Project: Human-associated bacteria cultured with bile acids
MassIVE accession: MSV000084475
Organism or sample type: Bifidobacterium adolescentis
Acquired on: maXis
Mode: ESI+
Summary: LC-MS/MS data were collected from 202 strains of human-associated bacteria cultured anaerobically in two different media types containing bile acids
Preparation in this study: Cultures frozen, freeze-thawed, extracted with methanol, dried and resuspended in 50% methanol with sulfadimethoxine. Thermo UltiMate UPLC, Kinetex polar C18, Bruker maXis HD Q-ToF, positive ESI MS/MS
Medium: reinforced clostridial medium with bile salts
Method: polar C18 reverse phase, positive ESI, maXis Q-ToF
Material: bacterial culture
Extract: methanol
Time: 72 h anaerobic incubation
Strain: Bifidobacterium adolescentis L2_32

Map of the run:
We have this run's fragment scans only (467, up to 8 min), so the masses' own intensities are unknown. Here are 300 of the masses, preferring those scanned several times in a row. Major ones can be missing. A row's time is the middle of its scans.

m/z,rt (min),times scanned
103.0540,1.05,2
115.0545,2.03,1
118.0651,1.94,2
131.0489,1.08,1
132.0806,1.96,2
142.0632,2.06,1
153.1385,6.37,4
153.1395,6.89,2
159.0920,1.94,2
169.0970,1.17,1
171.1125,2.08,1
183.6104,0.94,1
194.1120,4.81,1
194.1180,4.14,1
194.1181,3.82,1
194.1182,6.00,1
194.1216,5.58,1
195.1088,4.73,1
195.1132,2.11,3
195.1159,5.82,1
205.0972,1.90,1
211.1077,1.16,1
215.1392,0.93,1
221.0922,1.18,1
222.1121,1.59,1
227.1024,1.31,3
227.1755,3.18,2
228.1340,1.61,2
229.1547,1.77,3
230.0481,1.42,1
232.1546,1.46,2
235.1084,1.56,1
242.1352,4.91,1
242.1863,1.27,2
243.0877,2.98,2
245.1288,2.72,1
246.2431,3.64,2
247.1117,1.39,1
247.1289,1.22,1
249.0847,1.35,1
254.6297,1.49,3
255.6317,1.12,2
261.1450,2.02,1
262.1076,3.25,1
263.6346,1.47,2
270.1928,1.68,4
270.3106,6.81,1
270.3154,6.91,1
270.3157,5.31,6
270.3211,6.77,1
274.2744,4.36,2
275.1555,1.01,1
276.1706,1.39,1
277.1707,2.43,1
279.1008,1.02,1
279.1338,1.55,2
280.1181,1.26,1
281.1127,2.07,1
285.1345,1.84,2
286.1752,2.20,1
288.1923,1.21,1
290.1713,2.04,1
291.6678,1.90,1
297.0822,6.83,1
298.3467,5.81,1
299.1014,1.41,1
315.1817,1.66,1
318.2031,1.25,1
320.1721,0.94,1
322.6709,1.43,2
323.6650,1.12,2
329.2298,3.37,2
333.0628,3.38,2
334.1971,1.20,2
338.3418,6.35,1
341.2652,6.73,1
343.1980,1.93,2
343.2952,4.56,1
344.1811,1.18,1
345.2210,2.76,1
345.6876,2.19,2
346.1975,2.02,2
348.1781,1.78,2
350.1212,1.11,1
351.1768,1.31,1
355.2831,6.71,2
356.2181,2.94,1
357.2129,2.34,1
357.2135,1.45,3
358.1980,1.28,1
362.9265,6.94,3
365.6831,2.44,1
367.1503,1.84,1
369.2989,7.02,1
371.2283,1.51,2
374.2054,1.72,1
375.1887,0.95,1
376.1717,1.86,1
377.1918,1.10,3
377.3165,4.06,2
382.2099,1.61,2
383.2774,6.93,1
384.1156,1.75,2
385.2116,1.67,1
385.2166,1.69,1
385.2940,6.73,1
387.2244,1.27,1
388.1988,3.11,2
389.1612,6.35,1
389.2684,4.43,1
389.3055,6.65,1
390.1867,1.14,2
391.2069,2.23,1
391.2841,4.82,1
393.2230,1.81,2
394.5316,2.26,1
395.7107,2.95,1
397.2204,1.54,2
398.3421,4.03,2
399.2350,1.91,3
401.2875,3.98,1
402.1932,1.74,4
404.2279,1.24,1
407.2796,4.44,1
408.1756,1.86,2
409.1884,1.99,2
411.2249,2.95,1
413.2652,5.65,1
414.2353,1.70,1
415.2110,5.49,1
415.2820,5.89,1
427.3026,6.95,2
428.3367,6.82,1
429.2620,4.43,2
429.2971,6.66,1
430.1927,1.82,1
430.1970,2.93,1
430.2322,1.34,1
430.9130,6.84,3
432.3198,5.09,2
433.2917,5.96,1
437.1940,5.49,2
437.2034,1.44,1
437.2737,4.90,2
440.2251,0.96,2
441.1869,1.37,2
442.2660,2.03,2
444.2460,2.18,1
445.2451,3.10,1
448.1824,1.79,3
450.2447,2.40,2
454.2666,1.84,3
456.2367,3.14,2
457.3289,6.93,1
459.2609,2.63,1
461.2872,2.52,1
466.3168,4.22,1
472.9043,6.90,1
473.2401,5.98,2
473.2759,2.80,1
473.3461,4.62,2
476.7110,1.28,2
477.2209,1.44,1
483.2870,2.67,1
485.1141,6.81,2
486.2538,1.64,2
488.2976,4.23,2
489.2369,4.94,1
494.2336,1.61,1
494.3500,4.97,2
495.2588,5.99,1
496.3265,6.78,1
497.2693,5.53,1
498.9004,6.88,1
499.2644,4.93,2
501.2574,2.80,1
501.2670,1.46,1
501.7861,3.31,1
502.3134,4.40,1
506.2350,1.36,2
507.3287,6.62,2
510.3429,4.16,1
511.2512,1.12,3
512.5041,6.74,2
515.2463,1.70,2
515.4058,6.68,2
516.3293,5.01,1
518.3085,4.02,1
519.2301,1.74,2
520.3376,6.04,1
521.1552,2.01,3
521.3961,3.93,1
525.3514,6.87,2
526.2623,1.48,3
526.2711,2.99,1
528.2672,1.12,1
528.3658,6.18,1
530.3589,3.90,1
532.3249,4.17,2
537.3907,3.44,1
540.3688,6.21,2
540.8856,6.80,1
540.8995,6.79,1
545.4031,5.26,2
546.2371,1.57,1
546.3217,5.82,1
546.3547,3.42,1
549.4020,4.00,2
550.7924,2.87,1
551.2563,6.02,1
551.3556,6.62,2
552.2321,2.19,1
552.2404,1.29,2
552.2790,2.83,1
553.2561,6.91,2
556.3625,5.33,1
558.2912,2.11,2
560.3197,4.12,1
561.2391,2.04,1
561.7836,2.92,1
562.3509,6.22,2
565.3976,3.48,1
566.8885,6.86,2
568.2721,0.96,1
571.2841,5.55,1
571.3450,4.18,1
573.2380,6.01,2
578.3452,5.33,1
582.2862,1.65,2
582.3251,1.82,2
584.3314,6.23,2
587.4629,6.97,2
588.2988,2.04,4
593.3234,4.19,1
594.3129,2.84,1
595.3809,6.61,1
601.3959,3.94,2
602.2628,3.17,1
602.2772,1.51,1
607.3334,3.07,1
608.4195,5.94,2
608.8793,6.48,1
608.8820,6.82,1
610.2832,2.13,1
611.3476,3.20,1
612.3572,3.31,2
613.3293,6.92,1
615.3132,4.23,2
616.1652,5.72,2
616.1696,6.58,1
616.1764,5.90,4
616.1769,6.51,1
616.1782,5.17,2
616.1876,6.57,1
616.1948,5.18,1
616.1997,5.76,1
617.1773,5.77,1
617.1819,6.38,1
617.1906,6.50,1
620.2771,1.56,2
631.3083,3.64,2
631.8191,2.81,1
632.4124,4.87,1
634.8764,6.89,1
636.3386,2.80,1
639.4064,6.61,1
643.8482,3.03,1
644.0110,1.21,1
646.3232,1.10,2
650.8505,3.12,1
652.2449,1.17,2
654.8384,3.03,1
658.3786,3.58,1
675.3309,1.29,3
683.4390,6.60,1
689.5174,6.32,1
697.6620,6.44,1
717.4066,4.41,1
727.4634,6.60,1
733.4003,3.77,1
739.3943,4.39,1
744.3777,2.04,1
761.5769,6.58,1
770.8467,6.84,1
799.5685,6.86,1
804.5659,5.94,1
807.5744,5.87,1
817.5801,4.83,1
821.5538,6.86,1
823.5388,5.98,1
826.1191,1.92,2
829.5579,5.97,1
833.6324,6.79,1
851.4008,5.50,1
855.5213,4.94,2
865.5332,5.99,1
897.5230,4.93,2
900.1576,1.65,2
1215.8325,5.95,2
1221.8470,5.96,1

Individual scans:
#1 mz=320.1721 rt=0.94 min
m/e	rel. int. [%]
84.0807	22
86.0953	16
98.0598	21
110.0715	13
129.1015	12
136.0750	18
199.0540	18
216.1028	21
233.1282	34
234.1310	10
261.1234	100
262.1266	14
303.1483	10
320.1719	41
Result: [M+H]+ of C15H21N5O3; a weak lead is N=C(N)NCCCC1NC(=O)C(Cc2ccc(O)cc2)NC1=O or something close to it.
Peaks:
  320.1719: C15H22N5O3+ precursor
  261.1234: C14H17N2O3+
  233.1282: C13H17N2O2+
  216.1028: C13H14NO2+
  136.0750: C8H10NO+
  129.1015: C6H13N2O+
  110.0715: C5H8N3+
  98.0598: C5H8NO+
  84.0807: C5H10N+

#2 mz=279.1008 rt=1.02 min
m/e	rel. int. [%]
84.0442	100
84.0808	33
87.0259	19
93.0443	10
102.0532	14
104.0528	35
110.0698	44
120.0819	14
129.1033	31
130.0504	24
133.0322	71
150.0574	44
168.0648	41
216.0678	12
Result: Likely gamma-Glutamylmethionine, CSCCC(NC(=O)CCC(N)C(=O)O)C(=O)O (C10H18N2O5S, [M+H]+).
Candidates for C10H18N2O5S [M+H]+, with the chance of each:
  gamma-Glutamylmethionine, CSCCC(NC(=O)CCC(N)C(=O)O)C(=O)O: 0.73
  none of these: 0.27
Peaks:
  216.0678: C9H14NO3S+
  168.0648: C8H10NO3+
  150.0574: C5H12NO2S+ (*NC(CCSC)C(=O)O)
  133.0322: C5H9O2S+ (*C(CCSC)C(=O)O)
  130.0504: C5H8NO3+ (*C(=O)CCC(N)C(=O)O)
  104.0528: C4H10NS+
  93.0443: C5H5N2+
  87.0259: C4H7S+
  84.0808: C5H10N+
  84.0442: C4H6NO+

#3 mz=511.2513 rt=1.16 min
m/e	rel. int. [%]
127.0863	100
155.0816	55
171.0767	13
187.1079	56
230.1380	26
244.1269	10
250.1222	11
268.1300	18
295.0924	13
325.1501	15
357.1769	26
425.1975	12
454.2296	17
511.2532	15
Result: [M+H]+ of C22H34N6O8; a weak lead is CC(NC(=O)C1CCCN1C(=O)CNC(=O)C1CC(O)CN1C(=O)C1CCCN1C(=O)CN)C(=O)O or something close to it.
Peaks:
  511.2532: C22H35N6O8+ precursor
  454.2296: C20H32N5O7+
  357.1769: C15H25N4O6+
  325.1501: C14H21N4O5+
  295.0924: C13H15N2O6+
  268.1300: C12H18N3O4+
  250.1222: C17H16NO+
  244.1269: C8H16N6O3+•
  230.1380: C11H20NO4+
  187.1079: C8H15N2O3+
  171.0767: C7H11N2O3+
  155.0816: C7H11N2O2+
  127.0863: C6H11N2O+

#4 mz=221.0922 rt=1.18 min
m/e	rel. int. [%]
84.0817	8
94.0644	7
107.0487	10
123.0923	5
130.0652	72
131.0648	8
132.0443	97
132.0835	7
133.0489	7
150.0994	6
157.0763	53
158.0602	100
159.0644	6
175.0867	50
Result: [M+H]+ of C11H12N2O3; best candidate, uncertain: Oxindolylalanine, NC(CC1C(=O)Nc2ccccc21)C(=O)O.
Candidates for C11H12N2O3 [M+H]+, with the chance of each:
  Oxindolylalanine, NC(CC1C(=O)Nc2ccccc21)C(=O)O: 0.54
  none of these: 0.46
Peaks:
  175.0867: C10H11N2O+
  158.0602: C10H8NO+
  157.0763: C10H9N2+
  132.0443: C8H6NO+
  130.0652: C9H8N+
  123.0923: C7H11N2+
  107.0487: C7H7O+
  94.0644: C6H8N+
  84.0817: C5H10N+

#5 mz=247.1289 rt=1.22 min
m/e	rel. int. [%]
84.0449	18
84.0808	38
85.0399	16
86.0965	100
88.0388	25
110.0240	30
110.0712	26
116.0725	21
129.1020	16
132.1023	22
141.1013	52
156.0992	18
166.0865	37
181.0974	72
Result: Likely aspartylleucine, CC(C)CC(NC(=O)C(N)CC(=O)O)C(=O)O or a close isomer (C10H18N2O5, [M+H]+). Class: Carboxylic acids and derivatives.
Candidates for C10H18N2O5 [M+H]+, with the chance of each:
  aspartylleucine, CC(C)CC(NC(=O)C(N)CC(=O)O)C(=O)O: 0.36
  Asp-Ile, CCC(C)C(NC(=O)C(N)CC(=O)O)C(=O)O: 0.04
  none of these: 0.60
Peaks:
  181.0974: C9H13N2O2+
  166.0865: C9H12NO2+
  141.1013: C7H13N2O+
  132.1023: C6H14NO2+
  129.1020: C6H13N2O+
  110.0240: C5H4NO2+
  88.0388: C3H6NO2+
  86.0965: C5H12N+
  85.0399: C3H5N2O+
  84.0808: C5H10N+
  84.0449: C4H6NO+

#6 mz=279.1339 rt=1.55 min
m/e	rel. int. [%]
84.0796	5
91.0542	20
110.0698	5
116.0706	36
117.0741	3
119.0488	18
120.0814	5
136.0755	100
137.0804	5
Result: Formula C14H18N2O4, ion [M+H]+. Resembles tyrosyl-proline (NC(Cc1ccc(O)cc1)C(=O)N1CCCC1C(=O)O) but not peak for peak; possibly an isomer.
Peaks:
  136.0755: C8H10NO+
  120.0814: C8H10N+
  119.0488: C8H7O+
  116.0706: C5H10NO2+
  91.0542: C7H7+

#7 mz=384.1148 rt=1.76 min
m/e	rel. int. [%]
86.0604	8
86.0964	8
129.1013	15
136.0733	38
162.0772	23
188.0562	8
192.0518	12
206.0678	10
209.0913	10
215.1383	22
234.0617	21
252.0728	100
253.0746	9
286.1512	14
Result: Likely S-N6-succinyladenosine, O=C(O)CC(Nc1ncnc2c1ncn2C1OC(CO)C(O)C1O)C(=O)O (C14H17N5O8, [M+H]+).
Candidates for C14H17N5O8 [M+H]+, with the chance of each:
  S-N6-succinyladenosine, O=C(O)CC(Nc1ncnc2c1ncn2C1OC(CO)C(O)C1O)C(=O)O: 0.80
  none of these: 0.20
Peaks:
  252.0728: C9H10N5O4+ (*n1cnc2c(NC(CC(=O)O)C(=O)O)ncnc21)
  209.0913: C10H13N2O3+
  206.0678: C8H8N5O2+
  192.0518: C7H6N5O2+
  162.0772: C7H8N5+
  129.1013: C6H13N2O+
  86.0964: C5H12N+
  86.0604: C4H8NO+

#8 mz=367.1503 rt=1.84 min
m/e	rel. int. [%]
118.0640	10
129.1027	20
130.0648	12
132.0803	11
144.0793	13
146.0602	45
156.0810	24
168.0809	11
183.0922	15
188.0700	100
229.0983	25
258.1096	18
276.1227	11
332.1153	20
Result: Level 3: C17H22N2O7 | [M+H]+ | 1-beta-D-Glucopyranosyl-L-tryptophan or isomer | NC(Cc1cn(C2OC(CO)C(O)C(O)C2O)c2ccccc12)C(=O)O.
Peaks:
  276.1227: C15H18NO4+
  258.1096: C12H18O6+•
  229.0983: C13H13N2O2+
  188.0700: C11H10NO2+
  183.0922: C12H11N2+
  168.0809: C12H10N+
  156.0810: C11H10N+
  146.0602: C9H8NO+
  132.0803: C9H10N+
  130.0648: C9H8N+

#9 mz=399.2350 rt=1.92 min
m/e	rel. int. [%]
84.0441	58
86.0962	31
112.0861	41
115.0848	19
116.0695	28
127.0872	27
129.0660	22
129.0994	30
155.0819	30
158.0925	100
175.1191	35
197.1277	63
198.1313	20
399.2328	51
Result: Likely Pyroglutamylisoleucylarginine, CCC(C)C(NC(=O)C1CCC(=O)N1)C(=O)NC(CCCN=C(N)N)C(=O)O or a close isomer (C17H30N6O5, [M+H]+).
Peaks:
  399.2328: C17H31N6O5+ precursor
  197.1277: C10H17N2O2+
  175.1191: C6H15N4O2+
  158.0925: C6H12N3O2+
  155.0819: C7H11N2O2+
  129.0660: C5H9N2O2+
  127.0872: C6H11N2O+
  112.0861: C5H10N3+
  86.0962: C5H12N+
  84.0441: C4H6NO+

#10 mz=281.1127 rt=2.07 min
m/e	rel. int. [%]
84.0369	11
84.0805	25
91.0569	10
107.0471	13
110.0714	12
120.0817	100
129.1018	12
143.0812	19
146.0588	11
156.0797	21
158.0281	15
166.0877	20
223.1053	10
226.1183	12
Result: [M+H]+ of C13H16N2O5; a weak lead is Asp-Phe, NC(CC(=O)O)C(=O)NC(Cc1ccccc1)C(=O)O or something close to it.
Candidates for C13H16N2O5 [M+H]+, with the chance of each:
  Asp-Phe, NC(CC(=O)O)C(=O)NC(Cc1ccccc1)C(=O)O: 0.36
  H-phe-asp-oh, NC(Cc1ccccc1)C(=O)NC(CC(=O)O)C(=O)O: 0.08
  beta-aspartyl-phenylalanine, NC(CC(=O)NC(Cc1ccccc1)C(=O)O)C(=O)O: 0.04
  none of these: 0.52
Peaks:
  143.0812: C6H11N2O2+
  129.1018: C6H13N2O+
  120.0817: C8H10N+
  84.0805: C5H10N+

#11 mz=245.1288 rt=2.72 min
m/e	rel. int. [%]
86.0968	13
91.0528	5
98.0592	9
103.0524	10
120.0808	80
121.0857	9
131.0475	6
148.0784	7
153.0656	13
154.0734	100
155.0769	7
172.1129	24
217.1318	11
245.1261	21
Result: Likely cyclo(L-Phe-D-Pro), O=C1NC(Cc2ccccc2)C(=O)N2CCCC12 or a close isomer (C14H16N2O2, [M+H]+).
Peaks:
  245.1261: C14H17N2O2+ precursor
  172.1129: C12H14N+
  154.0734: C7H10N2O2+•
  153.0656: C7H9N2O2+
  120.0808: C8H10N+
  98.0592: C5H8NO+
  86.0968: C5H12N+

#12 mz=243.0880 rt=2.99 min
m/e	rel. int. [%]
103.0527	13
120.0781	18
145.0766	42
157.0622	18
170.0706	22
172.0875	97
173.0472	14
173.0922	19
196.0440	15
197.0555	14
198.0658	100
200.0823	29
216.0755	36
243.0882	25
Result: [M+H]+ of C12H10N4O2. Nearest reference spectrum lumichrome, Cc1cc2nc3[nH]c(=O)[nH]c(=O)c3nc2cc1C; the fit is partial, so an isomer is as likely.
Peaks:
  243.0882: C12H11N4O2+ precursor
  216.0755: C11H10N3O2+
  200.0823: C11H10N3O+
  198.0658: C11H8N3O+
  172.0875: C10H10N3+
  170.0706: C10H8N3+
  145.0766: C9H9N2+

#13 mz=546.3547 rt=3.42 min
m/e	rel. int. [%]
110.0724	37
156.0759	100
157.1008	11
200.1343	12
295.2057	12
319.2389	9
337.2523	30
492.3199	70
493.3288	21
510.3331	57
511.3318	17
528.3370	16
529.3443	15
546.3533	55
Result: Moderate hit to His-CA, CC(CCC(=O)NC(Cc1c[nH]cn1)C(=O)O)C1CCC2C3C(O)CC4CC(O)CCC4(C)C3CC(O)C12C; C30H47N3O6 as [M+H]+. The formula is firmer than the structure.
Peaks:
  546.3533: C30H48N3O6+ precursor
  510.3331: C30H44N3O4+
  493.3288: C27H45N2O6+
  492.3199: C30H42N3O3+
  337.2523: C24H33O+
  295.2057: C21H27O+
  156.0759: C6H10N3O2+

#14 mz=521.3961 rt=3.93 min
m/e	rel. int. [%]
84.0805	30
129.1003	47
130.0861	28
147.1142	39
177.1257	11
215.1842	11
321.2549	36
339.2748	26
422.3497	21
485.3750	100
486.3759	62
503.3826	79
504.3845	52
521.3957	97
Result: [M+H]+ of C30H52N2O5: Lys-DCA, CC(CCC(=O)NC(CCCCN)C(=O)O)C1CCC2C3CCC4CC(O)CCC4(C)C3CC(O)C12C, or an isomer much like it. Class: Steroids and steroid derivatives.
Candidates for C30H52N2O5 [M+H]+, with the chance of each:
  Lys-DCA, CC(CCC(=O)NC(CCCCN)C(=O)O)C1CCC2C3CCC4CC(O)CCC4(C)C3CC(O)C12C: 0.14
  CC(CCC(=O)NCCCCC(N)C(=O)O)C1CCC2C3CCC4CC(O)CCC4(C)C3CC(O)C12C: 0.03
  none of these: 0.83
Peaks:
  521.3957: C30H53N2O5+ precursor
  503.3826: C30H51N2O4+
  485.3750: C30H49N2O3+
  422.3497: C25H46N2O3+•
  321.2549: C19H33N2O2+
  130.0861: C6H12NO2+
  84.0805: C5H10N+

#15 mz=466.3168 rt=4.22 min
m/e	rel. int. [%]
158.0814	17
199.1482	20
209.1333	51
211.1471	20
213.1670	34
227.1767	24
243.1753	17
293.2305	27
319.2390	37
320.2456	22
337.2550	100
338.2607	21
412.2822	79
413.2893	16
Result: Likely glycocholic acid, CC(CCC(=O)NCC(=O)O)C1CCC2C3C(O)CC4CC(O)CCC4(C)C3CC(O)C12C (C26H43NO6, [M+H]+).

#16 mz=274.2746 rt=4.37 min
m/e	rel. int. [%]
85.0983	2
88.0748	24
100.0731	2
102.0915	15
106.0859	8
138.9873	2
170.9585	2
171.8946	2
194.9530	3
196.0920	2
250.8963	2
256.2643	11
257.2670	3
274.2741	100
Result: [M+H]+ of C16H35NO2; a weak lead is Lauryldiethanolamine, CCCCCCCCCCCCN(CCO)CCO or something close to it.
Peaks:
  274.2741: C16H36NO2+ precursor
  256.2643: C16H34NO+
  106.0859: C4H12NO2+
  102.0915: C5H12NO+
  88.0748: C4H10NO+

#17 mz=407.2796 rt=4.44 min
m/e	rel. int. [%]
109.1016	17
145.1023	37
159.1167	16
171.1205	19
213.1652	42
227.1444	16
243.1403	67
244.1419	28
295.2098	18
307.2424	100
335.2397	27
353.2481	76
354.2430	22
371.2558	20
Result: [M+H]+ of C24H38O5; best candidate, uncertain: 3-alpha-7-beta-12-keto, CC(CCC(=O)O)C1CCC2C3C(O)CC4CC(O)CCC4(C)C3CC(=O)C12C.

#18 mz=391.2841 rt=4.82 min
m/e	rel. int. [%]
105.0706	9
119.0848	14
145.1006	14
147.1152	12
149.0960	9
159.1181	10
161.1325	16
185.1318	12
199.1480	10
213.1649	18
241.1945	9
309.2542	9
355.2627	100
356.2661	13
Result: C24H40O5, seen as [M+H-H2O]+. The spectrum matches cholic acid, CC(CCC(=O)O)C1CCC2C3C(O)CC4CC(O)CCC4(C)C3CC(O)C12C (MSI level 2). Alternative with the same formula: CC(CCC(=O)O)C1CCC2(O)C3C(O)CC4CC(O)CCC4(C)C3CCC12C.
Peaks:
  355.2627: C24H35O2+
  241.1945: C18H25+
  213.1649: C16H21+
  199.1480: C15H19+
  185.1318: C14H17+
  161.1325: C12H17+
  149.0960: C10H13O+
  145.1006: C11H13+
  119.0848: C9H11+
  105.0706: C8H9+

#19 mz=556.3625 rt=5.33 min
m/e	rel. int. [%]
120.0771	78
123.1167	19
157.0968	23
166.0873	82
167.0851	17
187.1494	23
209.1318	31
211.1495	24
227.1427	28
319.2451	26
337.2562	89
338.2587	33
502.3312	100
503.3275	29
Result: Likely Phe-CA, CC(CCC(=O)NC(Cc1ccccc1)C(=O)O)C1CCC2C3C(O)CC4CC(O)CCC4(C)C3CC(O)C12C or a close isomer (C33H49NO6, [M+H]+).

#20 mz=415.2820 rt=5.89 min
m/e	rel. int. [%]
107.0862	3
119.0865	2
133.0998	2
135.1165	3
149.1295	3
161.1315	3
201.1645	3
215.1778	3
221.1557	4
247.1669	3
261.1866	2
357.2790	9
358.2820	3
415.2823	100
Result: Likely ChenoDeoxyCholic acid, CC(CCC(=O)O)C1CCC2C3C(O)CC4CC(O)CCC4(C)C3CCC12C or a close isomer (C24H40O4, [M+Na]+). Class: Steroids and steroid derivatives.
Peaks:
  415.2823: C24H40NaO4+ precursor
  357.2790: C24H37O2+
  247.1669: C14H24NaO2+
  201.1645: C15H21+
  161.1315: C12H17+
  135.1165: C10H15+
  119.0865: C9H11+
  107.0862: C8H11+

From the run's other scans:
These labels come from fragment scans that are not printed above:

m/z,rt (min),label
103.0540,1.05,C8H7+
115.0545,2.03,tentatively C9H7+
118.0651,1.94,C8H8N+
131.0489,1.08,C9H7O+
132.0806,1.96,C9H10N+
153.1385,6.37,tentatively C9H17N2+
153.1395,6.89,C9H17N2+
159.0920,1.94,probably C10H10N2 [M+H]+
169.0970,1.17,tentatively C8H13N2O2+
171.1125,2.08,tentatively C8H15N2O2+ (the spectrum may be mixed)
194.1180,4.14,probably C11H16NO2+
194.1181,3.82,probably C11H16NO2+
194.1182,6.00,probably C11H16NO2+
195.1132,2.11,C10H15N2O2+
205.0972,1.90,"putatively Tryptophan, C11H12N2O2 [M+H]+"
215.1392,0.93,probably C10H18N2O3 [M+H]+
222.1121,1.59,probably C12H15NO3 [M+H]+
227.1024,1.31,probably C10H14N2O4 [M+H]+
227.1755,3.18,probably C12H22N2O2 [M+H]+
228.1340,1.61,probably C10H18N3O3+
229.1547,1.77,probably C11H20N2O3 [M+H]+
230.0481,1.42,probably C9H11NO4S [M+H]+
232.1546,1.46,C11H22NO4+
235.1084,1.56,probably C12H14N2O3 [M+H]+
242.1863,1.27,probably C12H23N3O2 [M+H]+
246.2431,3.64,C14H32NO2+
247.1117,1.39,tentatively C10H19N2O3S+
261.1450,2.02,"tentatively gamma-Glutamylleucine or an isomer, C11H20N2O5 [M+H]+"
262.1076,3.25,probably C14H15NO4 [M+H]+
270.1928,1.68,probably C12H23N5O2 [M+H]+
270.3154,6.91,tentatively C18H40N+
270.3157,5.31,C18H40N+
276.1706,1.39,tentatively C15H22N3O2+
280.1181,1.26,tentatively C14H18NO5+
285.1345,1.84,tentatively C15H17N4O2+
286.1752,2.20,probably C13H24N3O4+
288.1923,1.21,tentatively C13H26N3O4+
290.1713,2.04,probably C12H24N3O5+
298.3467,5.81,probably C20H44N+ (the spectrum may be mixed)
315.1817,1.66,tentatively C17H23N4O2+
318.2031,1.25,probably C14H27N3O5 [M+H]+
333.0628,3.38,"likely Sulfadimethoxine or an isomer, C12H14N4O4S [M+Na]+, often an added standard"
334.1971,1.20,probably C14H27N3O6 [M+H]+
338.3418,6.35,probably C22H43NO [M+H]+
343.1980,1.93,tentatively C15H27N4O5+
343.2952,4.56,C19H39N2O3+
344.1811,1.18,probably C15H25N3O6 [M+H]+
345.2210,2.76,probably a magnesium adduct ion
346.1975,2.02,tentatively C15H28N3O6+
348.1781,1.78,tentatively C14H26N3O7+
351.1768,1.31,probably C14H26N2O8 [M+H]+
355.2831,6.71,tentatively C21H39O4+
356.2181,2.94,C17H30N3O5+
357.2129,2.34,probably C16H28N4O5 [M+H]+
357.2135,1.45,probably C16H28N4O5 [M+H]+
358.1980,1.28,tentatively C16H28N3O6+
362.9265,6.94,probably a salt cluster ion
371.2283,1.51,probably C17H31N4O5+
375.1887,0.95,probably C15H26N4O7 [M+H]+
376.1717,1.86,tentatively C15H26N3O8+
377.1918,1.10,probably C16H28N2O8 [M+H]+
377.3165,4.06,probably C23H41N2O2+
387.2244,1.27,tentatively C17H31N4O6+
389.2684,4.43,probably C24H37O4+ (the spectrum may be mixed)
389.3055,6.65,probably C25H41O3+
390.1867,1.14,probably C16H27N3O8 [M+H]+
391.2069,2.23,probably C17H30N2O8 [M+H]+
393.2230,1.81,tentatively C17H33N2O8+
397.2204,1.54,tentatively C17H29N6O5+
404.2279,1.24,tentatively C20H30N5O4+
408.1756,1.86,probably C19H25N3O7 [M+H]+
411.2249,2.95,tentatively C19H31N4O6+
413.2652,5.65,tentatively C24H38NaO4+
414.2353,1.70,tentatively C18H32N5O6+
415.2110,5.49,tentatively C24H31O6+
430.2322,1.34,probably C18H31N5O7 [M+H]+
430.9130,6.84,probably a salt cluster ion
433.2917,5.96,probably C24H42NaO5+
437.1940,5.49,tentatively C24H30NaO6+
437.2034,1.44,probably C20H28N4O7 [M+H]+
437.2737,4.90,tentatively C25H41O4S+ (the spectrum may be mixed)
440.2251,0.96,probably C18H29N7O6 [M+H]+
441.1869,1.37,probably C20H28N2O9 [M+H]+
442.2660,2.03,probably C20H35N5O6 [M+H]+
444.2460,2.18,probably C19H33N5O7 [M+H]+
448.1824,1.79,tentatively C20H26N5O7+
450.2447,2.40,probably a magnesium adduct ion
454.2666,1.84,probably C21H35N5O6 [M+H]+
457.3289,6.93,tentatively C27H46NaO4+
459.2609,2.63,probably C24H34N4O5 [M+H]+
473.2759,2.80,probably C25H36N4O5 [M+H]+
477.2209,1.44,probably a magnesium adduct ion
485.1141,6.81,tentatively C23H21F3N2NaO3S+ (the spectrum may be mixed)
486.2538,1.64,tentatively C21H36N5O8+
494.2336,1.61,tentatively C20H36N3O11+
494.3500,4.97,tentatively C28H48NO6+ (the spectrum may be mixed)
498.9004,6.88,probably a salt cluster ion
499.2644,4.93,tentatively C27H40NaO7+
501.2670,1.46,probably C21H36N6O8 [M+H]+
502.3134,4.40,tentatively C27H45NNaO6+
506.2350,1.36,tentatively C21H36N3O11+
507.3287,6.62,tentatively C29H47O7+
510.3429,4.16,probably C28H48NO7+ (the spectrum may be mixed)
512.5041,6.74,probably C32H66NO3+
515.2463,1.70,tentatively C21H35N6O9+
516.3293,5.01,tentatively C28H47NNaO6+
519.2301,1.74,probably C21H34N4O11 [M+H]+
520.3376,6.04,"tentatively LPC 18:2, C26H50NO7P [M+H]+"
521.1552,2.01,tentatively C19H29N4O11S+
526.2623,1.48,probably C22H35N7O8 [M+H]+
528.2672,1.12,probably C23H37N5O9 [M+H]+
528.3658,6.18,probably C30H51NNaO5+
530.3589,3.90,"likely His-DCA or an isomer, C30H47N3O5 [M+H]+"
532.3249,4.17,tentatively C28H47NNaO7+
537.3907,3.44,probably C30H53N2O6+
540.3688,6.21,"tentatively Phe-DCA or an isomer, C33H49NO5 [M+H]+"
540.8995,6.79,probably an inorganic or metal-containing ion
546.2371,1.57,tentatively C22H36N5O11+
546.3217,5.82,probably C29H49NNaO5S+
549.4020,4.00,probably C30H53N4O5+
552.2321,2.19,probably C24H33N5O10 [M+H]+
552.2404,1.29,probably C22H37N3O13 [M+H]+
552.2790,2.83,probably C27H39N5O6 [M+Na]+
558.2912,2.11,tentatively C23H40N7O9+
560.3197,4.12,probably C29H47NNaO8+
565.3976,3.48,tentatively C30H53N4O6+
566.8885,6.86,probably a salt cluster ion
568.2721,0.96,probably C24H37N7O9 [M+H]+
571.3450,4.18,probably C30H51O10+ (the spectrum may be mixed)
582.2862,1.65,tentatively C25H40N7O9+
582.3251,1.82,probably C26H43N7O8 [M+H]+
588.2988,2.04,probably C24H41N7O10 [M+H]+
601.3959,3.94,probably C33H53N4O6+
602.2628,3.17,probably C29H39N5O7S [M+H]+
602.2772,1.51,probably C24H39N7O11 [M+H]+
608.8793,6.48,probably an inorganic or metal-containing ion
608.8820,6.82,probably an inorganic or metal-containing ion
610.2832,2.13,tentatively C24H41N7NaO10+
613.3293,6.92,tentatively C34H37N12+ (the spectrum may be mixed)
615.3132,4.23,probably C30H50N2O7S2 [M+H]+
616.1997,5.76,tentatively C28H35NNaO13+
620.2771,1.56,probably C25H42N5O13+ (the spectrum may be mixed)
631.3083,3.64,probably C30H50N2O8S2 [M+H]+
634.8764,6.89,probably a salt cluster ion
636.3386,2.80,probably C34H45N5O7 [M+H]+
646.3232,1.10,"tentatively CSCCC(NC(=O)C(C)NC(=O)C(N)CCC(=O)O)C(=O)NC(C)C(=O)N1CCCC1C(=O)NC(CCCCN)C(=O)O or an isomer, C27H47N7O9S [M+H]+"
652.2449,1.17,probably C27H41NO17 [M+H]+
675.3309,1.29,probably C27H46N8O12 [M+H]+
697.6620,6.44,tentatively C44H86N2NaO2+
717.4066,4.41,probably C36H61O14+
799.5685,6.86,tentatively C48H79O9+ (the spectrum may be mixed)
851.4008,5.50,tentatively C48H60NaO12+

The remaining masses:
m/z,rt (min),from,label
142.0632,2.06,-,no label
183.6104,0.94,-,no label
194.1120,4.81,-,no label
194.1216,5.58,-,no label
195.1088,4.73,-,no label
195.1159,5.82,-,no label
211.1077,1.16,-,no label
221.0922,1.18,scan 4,"tentatively Oxindolylalanine, C11H12N2O3 [M+H]+"
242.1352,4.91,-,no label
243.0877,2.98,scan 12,"tentatively lumichrome or an isomer, C12H10N4O2 [M+H]+"
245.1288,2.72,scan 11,"likely cyclo(L-Phe-D-Pro) or an isomer, C14H16N2O2 [M+H]+"
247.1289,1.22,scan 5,"likely aspartylleucine or an isomer, C10H18N2O5 [M+H]+"
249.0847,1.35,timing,probably [M+Na]+ of the molecule that gives 227.1024 (C10H14N2O4)
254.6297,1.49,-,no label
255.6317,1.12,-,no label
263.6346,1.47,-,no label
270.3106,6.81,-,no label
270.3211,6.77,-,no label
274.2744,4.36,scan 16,"tentatively Lauryldiethanolamine or an isomer, C16H35NO2 [M+H]+, usually a lab contaminant"
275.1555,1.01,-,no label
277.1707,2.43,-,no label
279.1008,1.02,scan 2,"likely gamma-Glutamylmethionine, C10H18N2O5S [M+H]+"
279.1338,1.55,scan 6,"tentatively tyrosyl-proline or an isomer, C14H18N2O4 [M+H]+"
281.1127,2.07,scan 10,"tentatively Asp-Phe or an isomer, C13H16N2O5 [M+H]+"
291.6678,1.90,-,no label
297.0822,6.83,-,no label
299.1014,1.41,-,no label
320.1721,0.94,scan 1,"tentatively N=C(N)NCCCC1NC(=O)C(Cc2ccc(O)cc2)NC1=O or an isomer, C15H21N5O3 [M+H]+"
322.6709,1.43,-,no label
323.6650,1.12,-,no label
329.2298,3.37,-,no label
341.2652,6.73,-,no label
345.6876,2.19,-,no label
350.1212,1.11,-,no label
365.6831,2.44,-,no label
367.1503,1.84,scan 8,"tentatively 1-beta-D-Glucopyranosyl-L-tryptophan or an isomer, C17H22N2O7 [M+H]+"
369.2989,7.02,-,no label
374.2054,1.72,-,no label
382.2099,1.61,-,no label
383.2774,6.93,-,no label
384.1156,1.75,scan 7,"likely S-N6-succinyladenosine, C14H17N5O8 [M+H]+"
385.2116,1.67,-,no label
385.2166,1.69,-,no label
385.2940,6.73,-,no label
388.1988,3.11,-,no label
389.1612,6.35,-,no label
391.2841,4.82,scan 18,"putatively cholic acid or an isomer, C24H40O5 [M+H-H2O]+"
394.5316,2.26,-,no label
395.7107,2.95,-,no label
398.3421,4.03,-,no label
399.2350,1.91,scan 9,"likely Pyroglutamylisoleucylarginine or an isomer, C17H30N6O5 [M+H]+"
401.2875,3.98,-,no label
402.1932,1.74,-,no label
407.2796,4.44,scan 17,"tentatively 3-alpha-7-beta-12-keto, C24H38O5 [M+H]+"
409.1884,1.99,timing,probably [2M+H]+ of the molecule that gives 205.0972 (putatively Tryptophan)
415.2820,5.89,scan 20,"likely ChenoDeoxyCholic acid or an isomer, C24H40O4 [M+Na]+"
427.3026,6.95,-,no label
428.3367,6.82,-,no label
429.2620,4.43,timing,probably [M+Na]+ of the molecule that gives 407.2796 (tentatively 3-alpha-7-beta-12-keto)
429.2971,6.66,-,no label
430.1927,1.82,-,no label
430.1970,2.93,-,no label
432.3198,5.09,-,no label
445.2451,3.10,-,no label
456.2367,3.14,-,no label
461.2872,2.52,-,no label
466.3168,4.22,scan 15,"likely glycocholic acid, C26H43NO6 [M+H]+"
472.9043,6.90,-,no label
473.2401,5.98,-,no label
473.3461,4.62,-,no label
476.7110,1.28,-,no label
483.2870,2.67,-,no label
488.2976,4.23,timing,probably [M+Na]+ of the molecule that gives 466.3168 (likely glycocholic acid)
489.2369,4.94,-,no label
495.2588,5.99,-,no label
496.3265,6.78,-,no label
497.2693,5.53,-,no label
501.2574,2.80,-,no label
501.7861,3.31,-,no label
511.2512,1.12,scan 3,"tentatively CC(NC(=O)C1CCCN1C(=O)CNC(=O)C1CC(O)CN1C(=O)C1CCCN1C(=O)CN)C(=O)O or an isomer, C22H34N6O8 [M+H]+"
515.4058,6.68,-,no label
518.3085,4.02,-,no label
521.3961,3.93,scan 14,"Lys-DCA or an isomer, C30H52N2O5 [M+H]+"
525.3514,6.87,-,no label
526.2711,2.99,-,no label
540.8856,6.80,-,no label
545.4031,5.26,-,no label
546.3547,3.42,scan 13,"tentatively His-CA or an isomer, C30H47N3O6 [M+H]+"
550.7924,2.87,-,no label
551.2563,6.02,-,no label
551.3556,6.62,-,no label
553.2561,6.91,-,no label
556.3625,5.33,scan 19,"likely Phe-CA or an isomer, C33H49NO6 [M+H]+"
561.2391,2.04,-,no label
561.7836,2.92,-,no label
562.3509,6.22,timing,probably [M+Na]+ of the molecule that gives 540.3688 (tentatively Phe-DCA or an isomer)
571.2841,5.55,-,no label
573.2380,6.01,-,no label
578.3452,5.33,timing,probably [M+Na]+ of the molecule that gives 556.3625 (likely Phe-CA or an isomer)
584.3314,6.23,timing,probably [M+2Na-H]+ of the molecule that gives 540.3688 (tentatively Phe-DCA or an isomer)
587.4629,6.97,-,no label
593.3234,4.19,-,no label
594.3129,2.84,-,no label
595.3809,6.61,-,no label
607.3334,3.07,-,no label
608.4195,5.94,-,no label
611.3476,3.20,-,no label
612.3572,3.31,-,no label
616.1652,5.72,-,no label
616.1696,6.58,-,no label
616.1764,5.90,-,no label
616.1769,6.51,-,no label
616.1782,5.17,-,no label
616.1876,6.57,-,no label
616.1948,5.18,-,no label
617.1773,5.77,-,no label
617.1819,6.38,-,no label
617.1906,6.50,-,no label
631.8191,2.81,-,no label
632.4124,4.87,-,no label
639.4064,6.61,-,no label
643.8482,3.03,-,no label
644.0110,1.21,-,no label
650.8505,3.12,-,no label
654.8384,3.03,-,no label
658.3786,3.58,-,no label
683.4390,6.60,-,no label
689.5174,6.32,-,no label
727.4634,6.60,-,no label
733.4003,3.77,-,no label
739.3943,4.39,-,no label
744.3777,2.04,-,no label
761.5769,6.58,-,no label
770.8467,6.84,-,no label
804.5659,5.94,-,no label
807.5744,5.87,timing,probably [2M+Na]+ of the molecule that gives 415.2820 (likely ChenoDeoxyCholic acid or an isomer)
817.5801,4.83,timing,probably [2M+H]+ of the molecule that gives 391.2841 (putatively cholic acid or an isomer)
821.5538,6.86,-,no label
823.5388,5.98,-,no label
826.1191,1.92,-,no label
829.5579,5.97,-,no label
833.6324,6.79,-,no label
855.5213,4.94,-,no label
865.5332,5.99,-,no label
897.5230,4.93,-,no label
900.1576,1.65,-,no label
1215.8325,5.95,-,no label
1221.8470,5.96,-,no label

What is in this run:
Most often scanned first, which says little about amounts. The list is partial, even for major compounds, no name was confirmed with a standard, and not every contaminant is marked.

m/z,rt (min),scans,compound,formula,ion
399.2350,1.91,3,likely Pyroglutamylisoleucylarginine or an isomer,C17H30N6O5,[M+H]+
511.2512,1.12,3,tentatively CC(NC(=O)C1CCCN1C(=O)CNC(=O)C1CC(O)CN1C(=O)C1CCCN1C(=O)CN)C(=O)O or an isomer,C22H34N6O8,[M+H]+
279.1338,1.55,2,tentatively tyrosyl-proline or an isomer,C14H18N2O4,[M+H]+
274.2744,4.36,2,"tentatively Lauryldiethanolamine or an isomer, usually a lab contaminant",C16H35NO2,[M+H]+
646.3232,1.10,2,tentatively CSCCC(NC(=O)C(C)NC(=O)C(N)CCC(=O)O)C(=O)NC(C)C(=O)N1CCCC1C(=O)NC(CCCCN)C(=O)O or an isomer,C27H47N7O9S,[M+H]+
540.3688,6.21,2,tentatively Phe-DCA or an isomer,C33H49NO5,[M+H]+
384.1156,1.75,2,likely S-N6-succinyladenosine,C14H17N5O8,[M+H]+
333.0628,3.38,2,"likely Sulfadimethoxine or an isomer, often an added standard",C12H14N4O4S,[M+Na]+
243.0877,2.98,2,tentatively lumichrome or an isomer,C12H10N4O2,[M+H]+
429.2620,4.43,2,tentatively 3-alpha-7-beta-12-keto,C24H38O5,probably [M+Na]+
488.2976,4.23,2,likely glycocholic acid,C26H43NO6,probably [M+Na]+
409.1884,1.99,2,putatively Tryptophan,C11H12N2O2,probably [2M+H]+
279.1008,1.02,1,likely gamma-Glutamylmethionine,C10H18N2O5S,[M+H]+
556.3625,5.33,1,likely Phe-CA or an isomer,C33H49NO6,[M+H]+
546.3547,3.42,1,tentatively His-CA or an isomer,C30H47N3O6,[M+H]+
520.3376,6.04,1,tentatively LPC 18:2,C26H50NO7P,[M+H]+
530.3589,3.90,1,likely His-DCA or an isomer,C30H47N3O5,[M+H]+
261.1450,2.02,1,tentatively gamma-Glutamylleucine or an isomer,C11H20N2O5,[M+H]+
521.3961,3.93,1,Lys-DCA or an isomer,C30H52N2O5,[M+H]+
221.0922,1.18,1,tentatively Oxindolylalanine,C11H12N2O3,[M+H]+
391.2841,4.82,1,putatively cholic acid or an isomer,C24H40O5,[M+H-H2O]+
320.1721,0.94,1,tentatively N=C(N)NCCCC1NC(=O)C(Cc2ccc(O)cc2)NC1=O or an isomer,C15H21N5O3,[M+H]+
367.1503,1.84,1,tentatively 1-beta-D-Glucopyranosyl-L-tryptophan or an isomer,C17H22N2O7,[M+H]+
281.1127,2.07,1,tentatively Asp-Phe or an isomer,C13H16N2O5,[M+H]+
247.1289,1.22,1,likely aspartylleucine or an isomer,C10H18N2O5,[M+H]+
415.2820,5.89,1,likely ChenoDeoxyCholic acid or an isomer,C24H40O4,[M+Na]+
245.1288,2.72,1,likely cyclo(L-Phe-D-Pro) or an isomer,C14H16N2O2,[M+H]+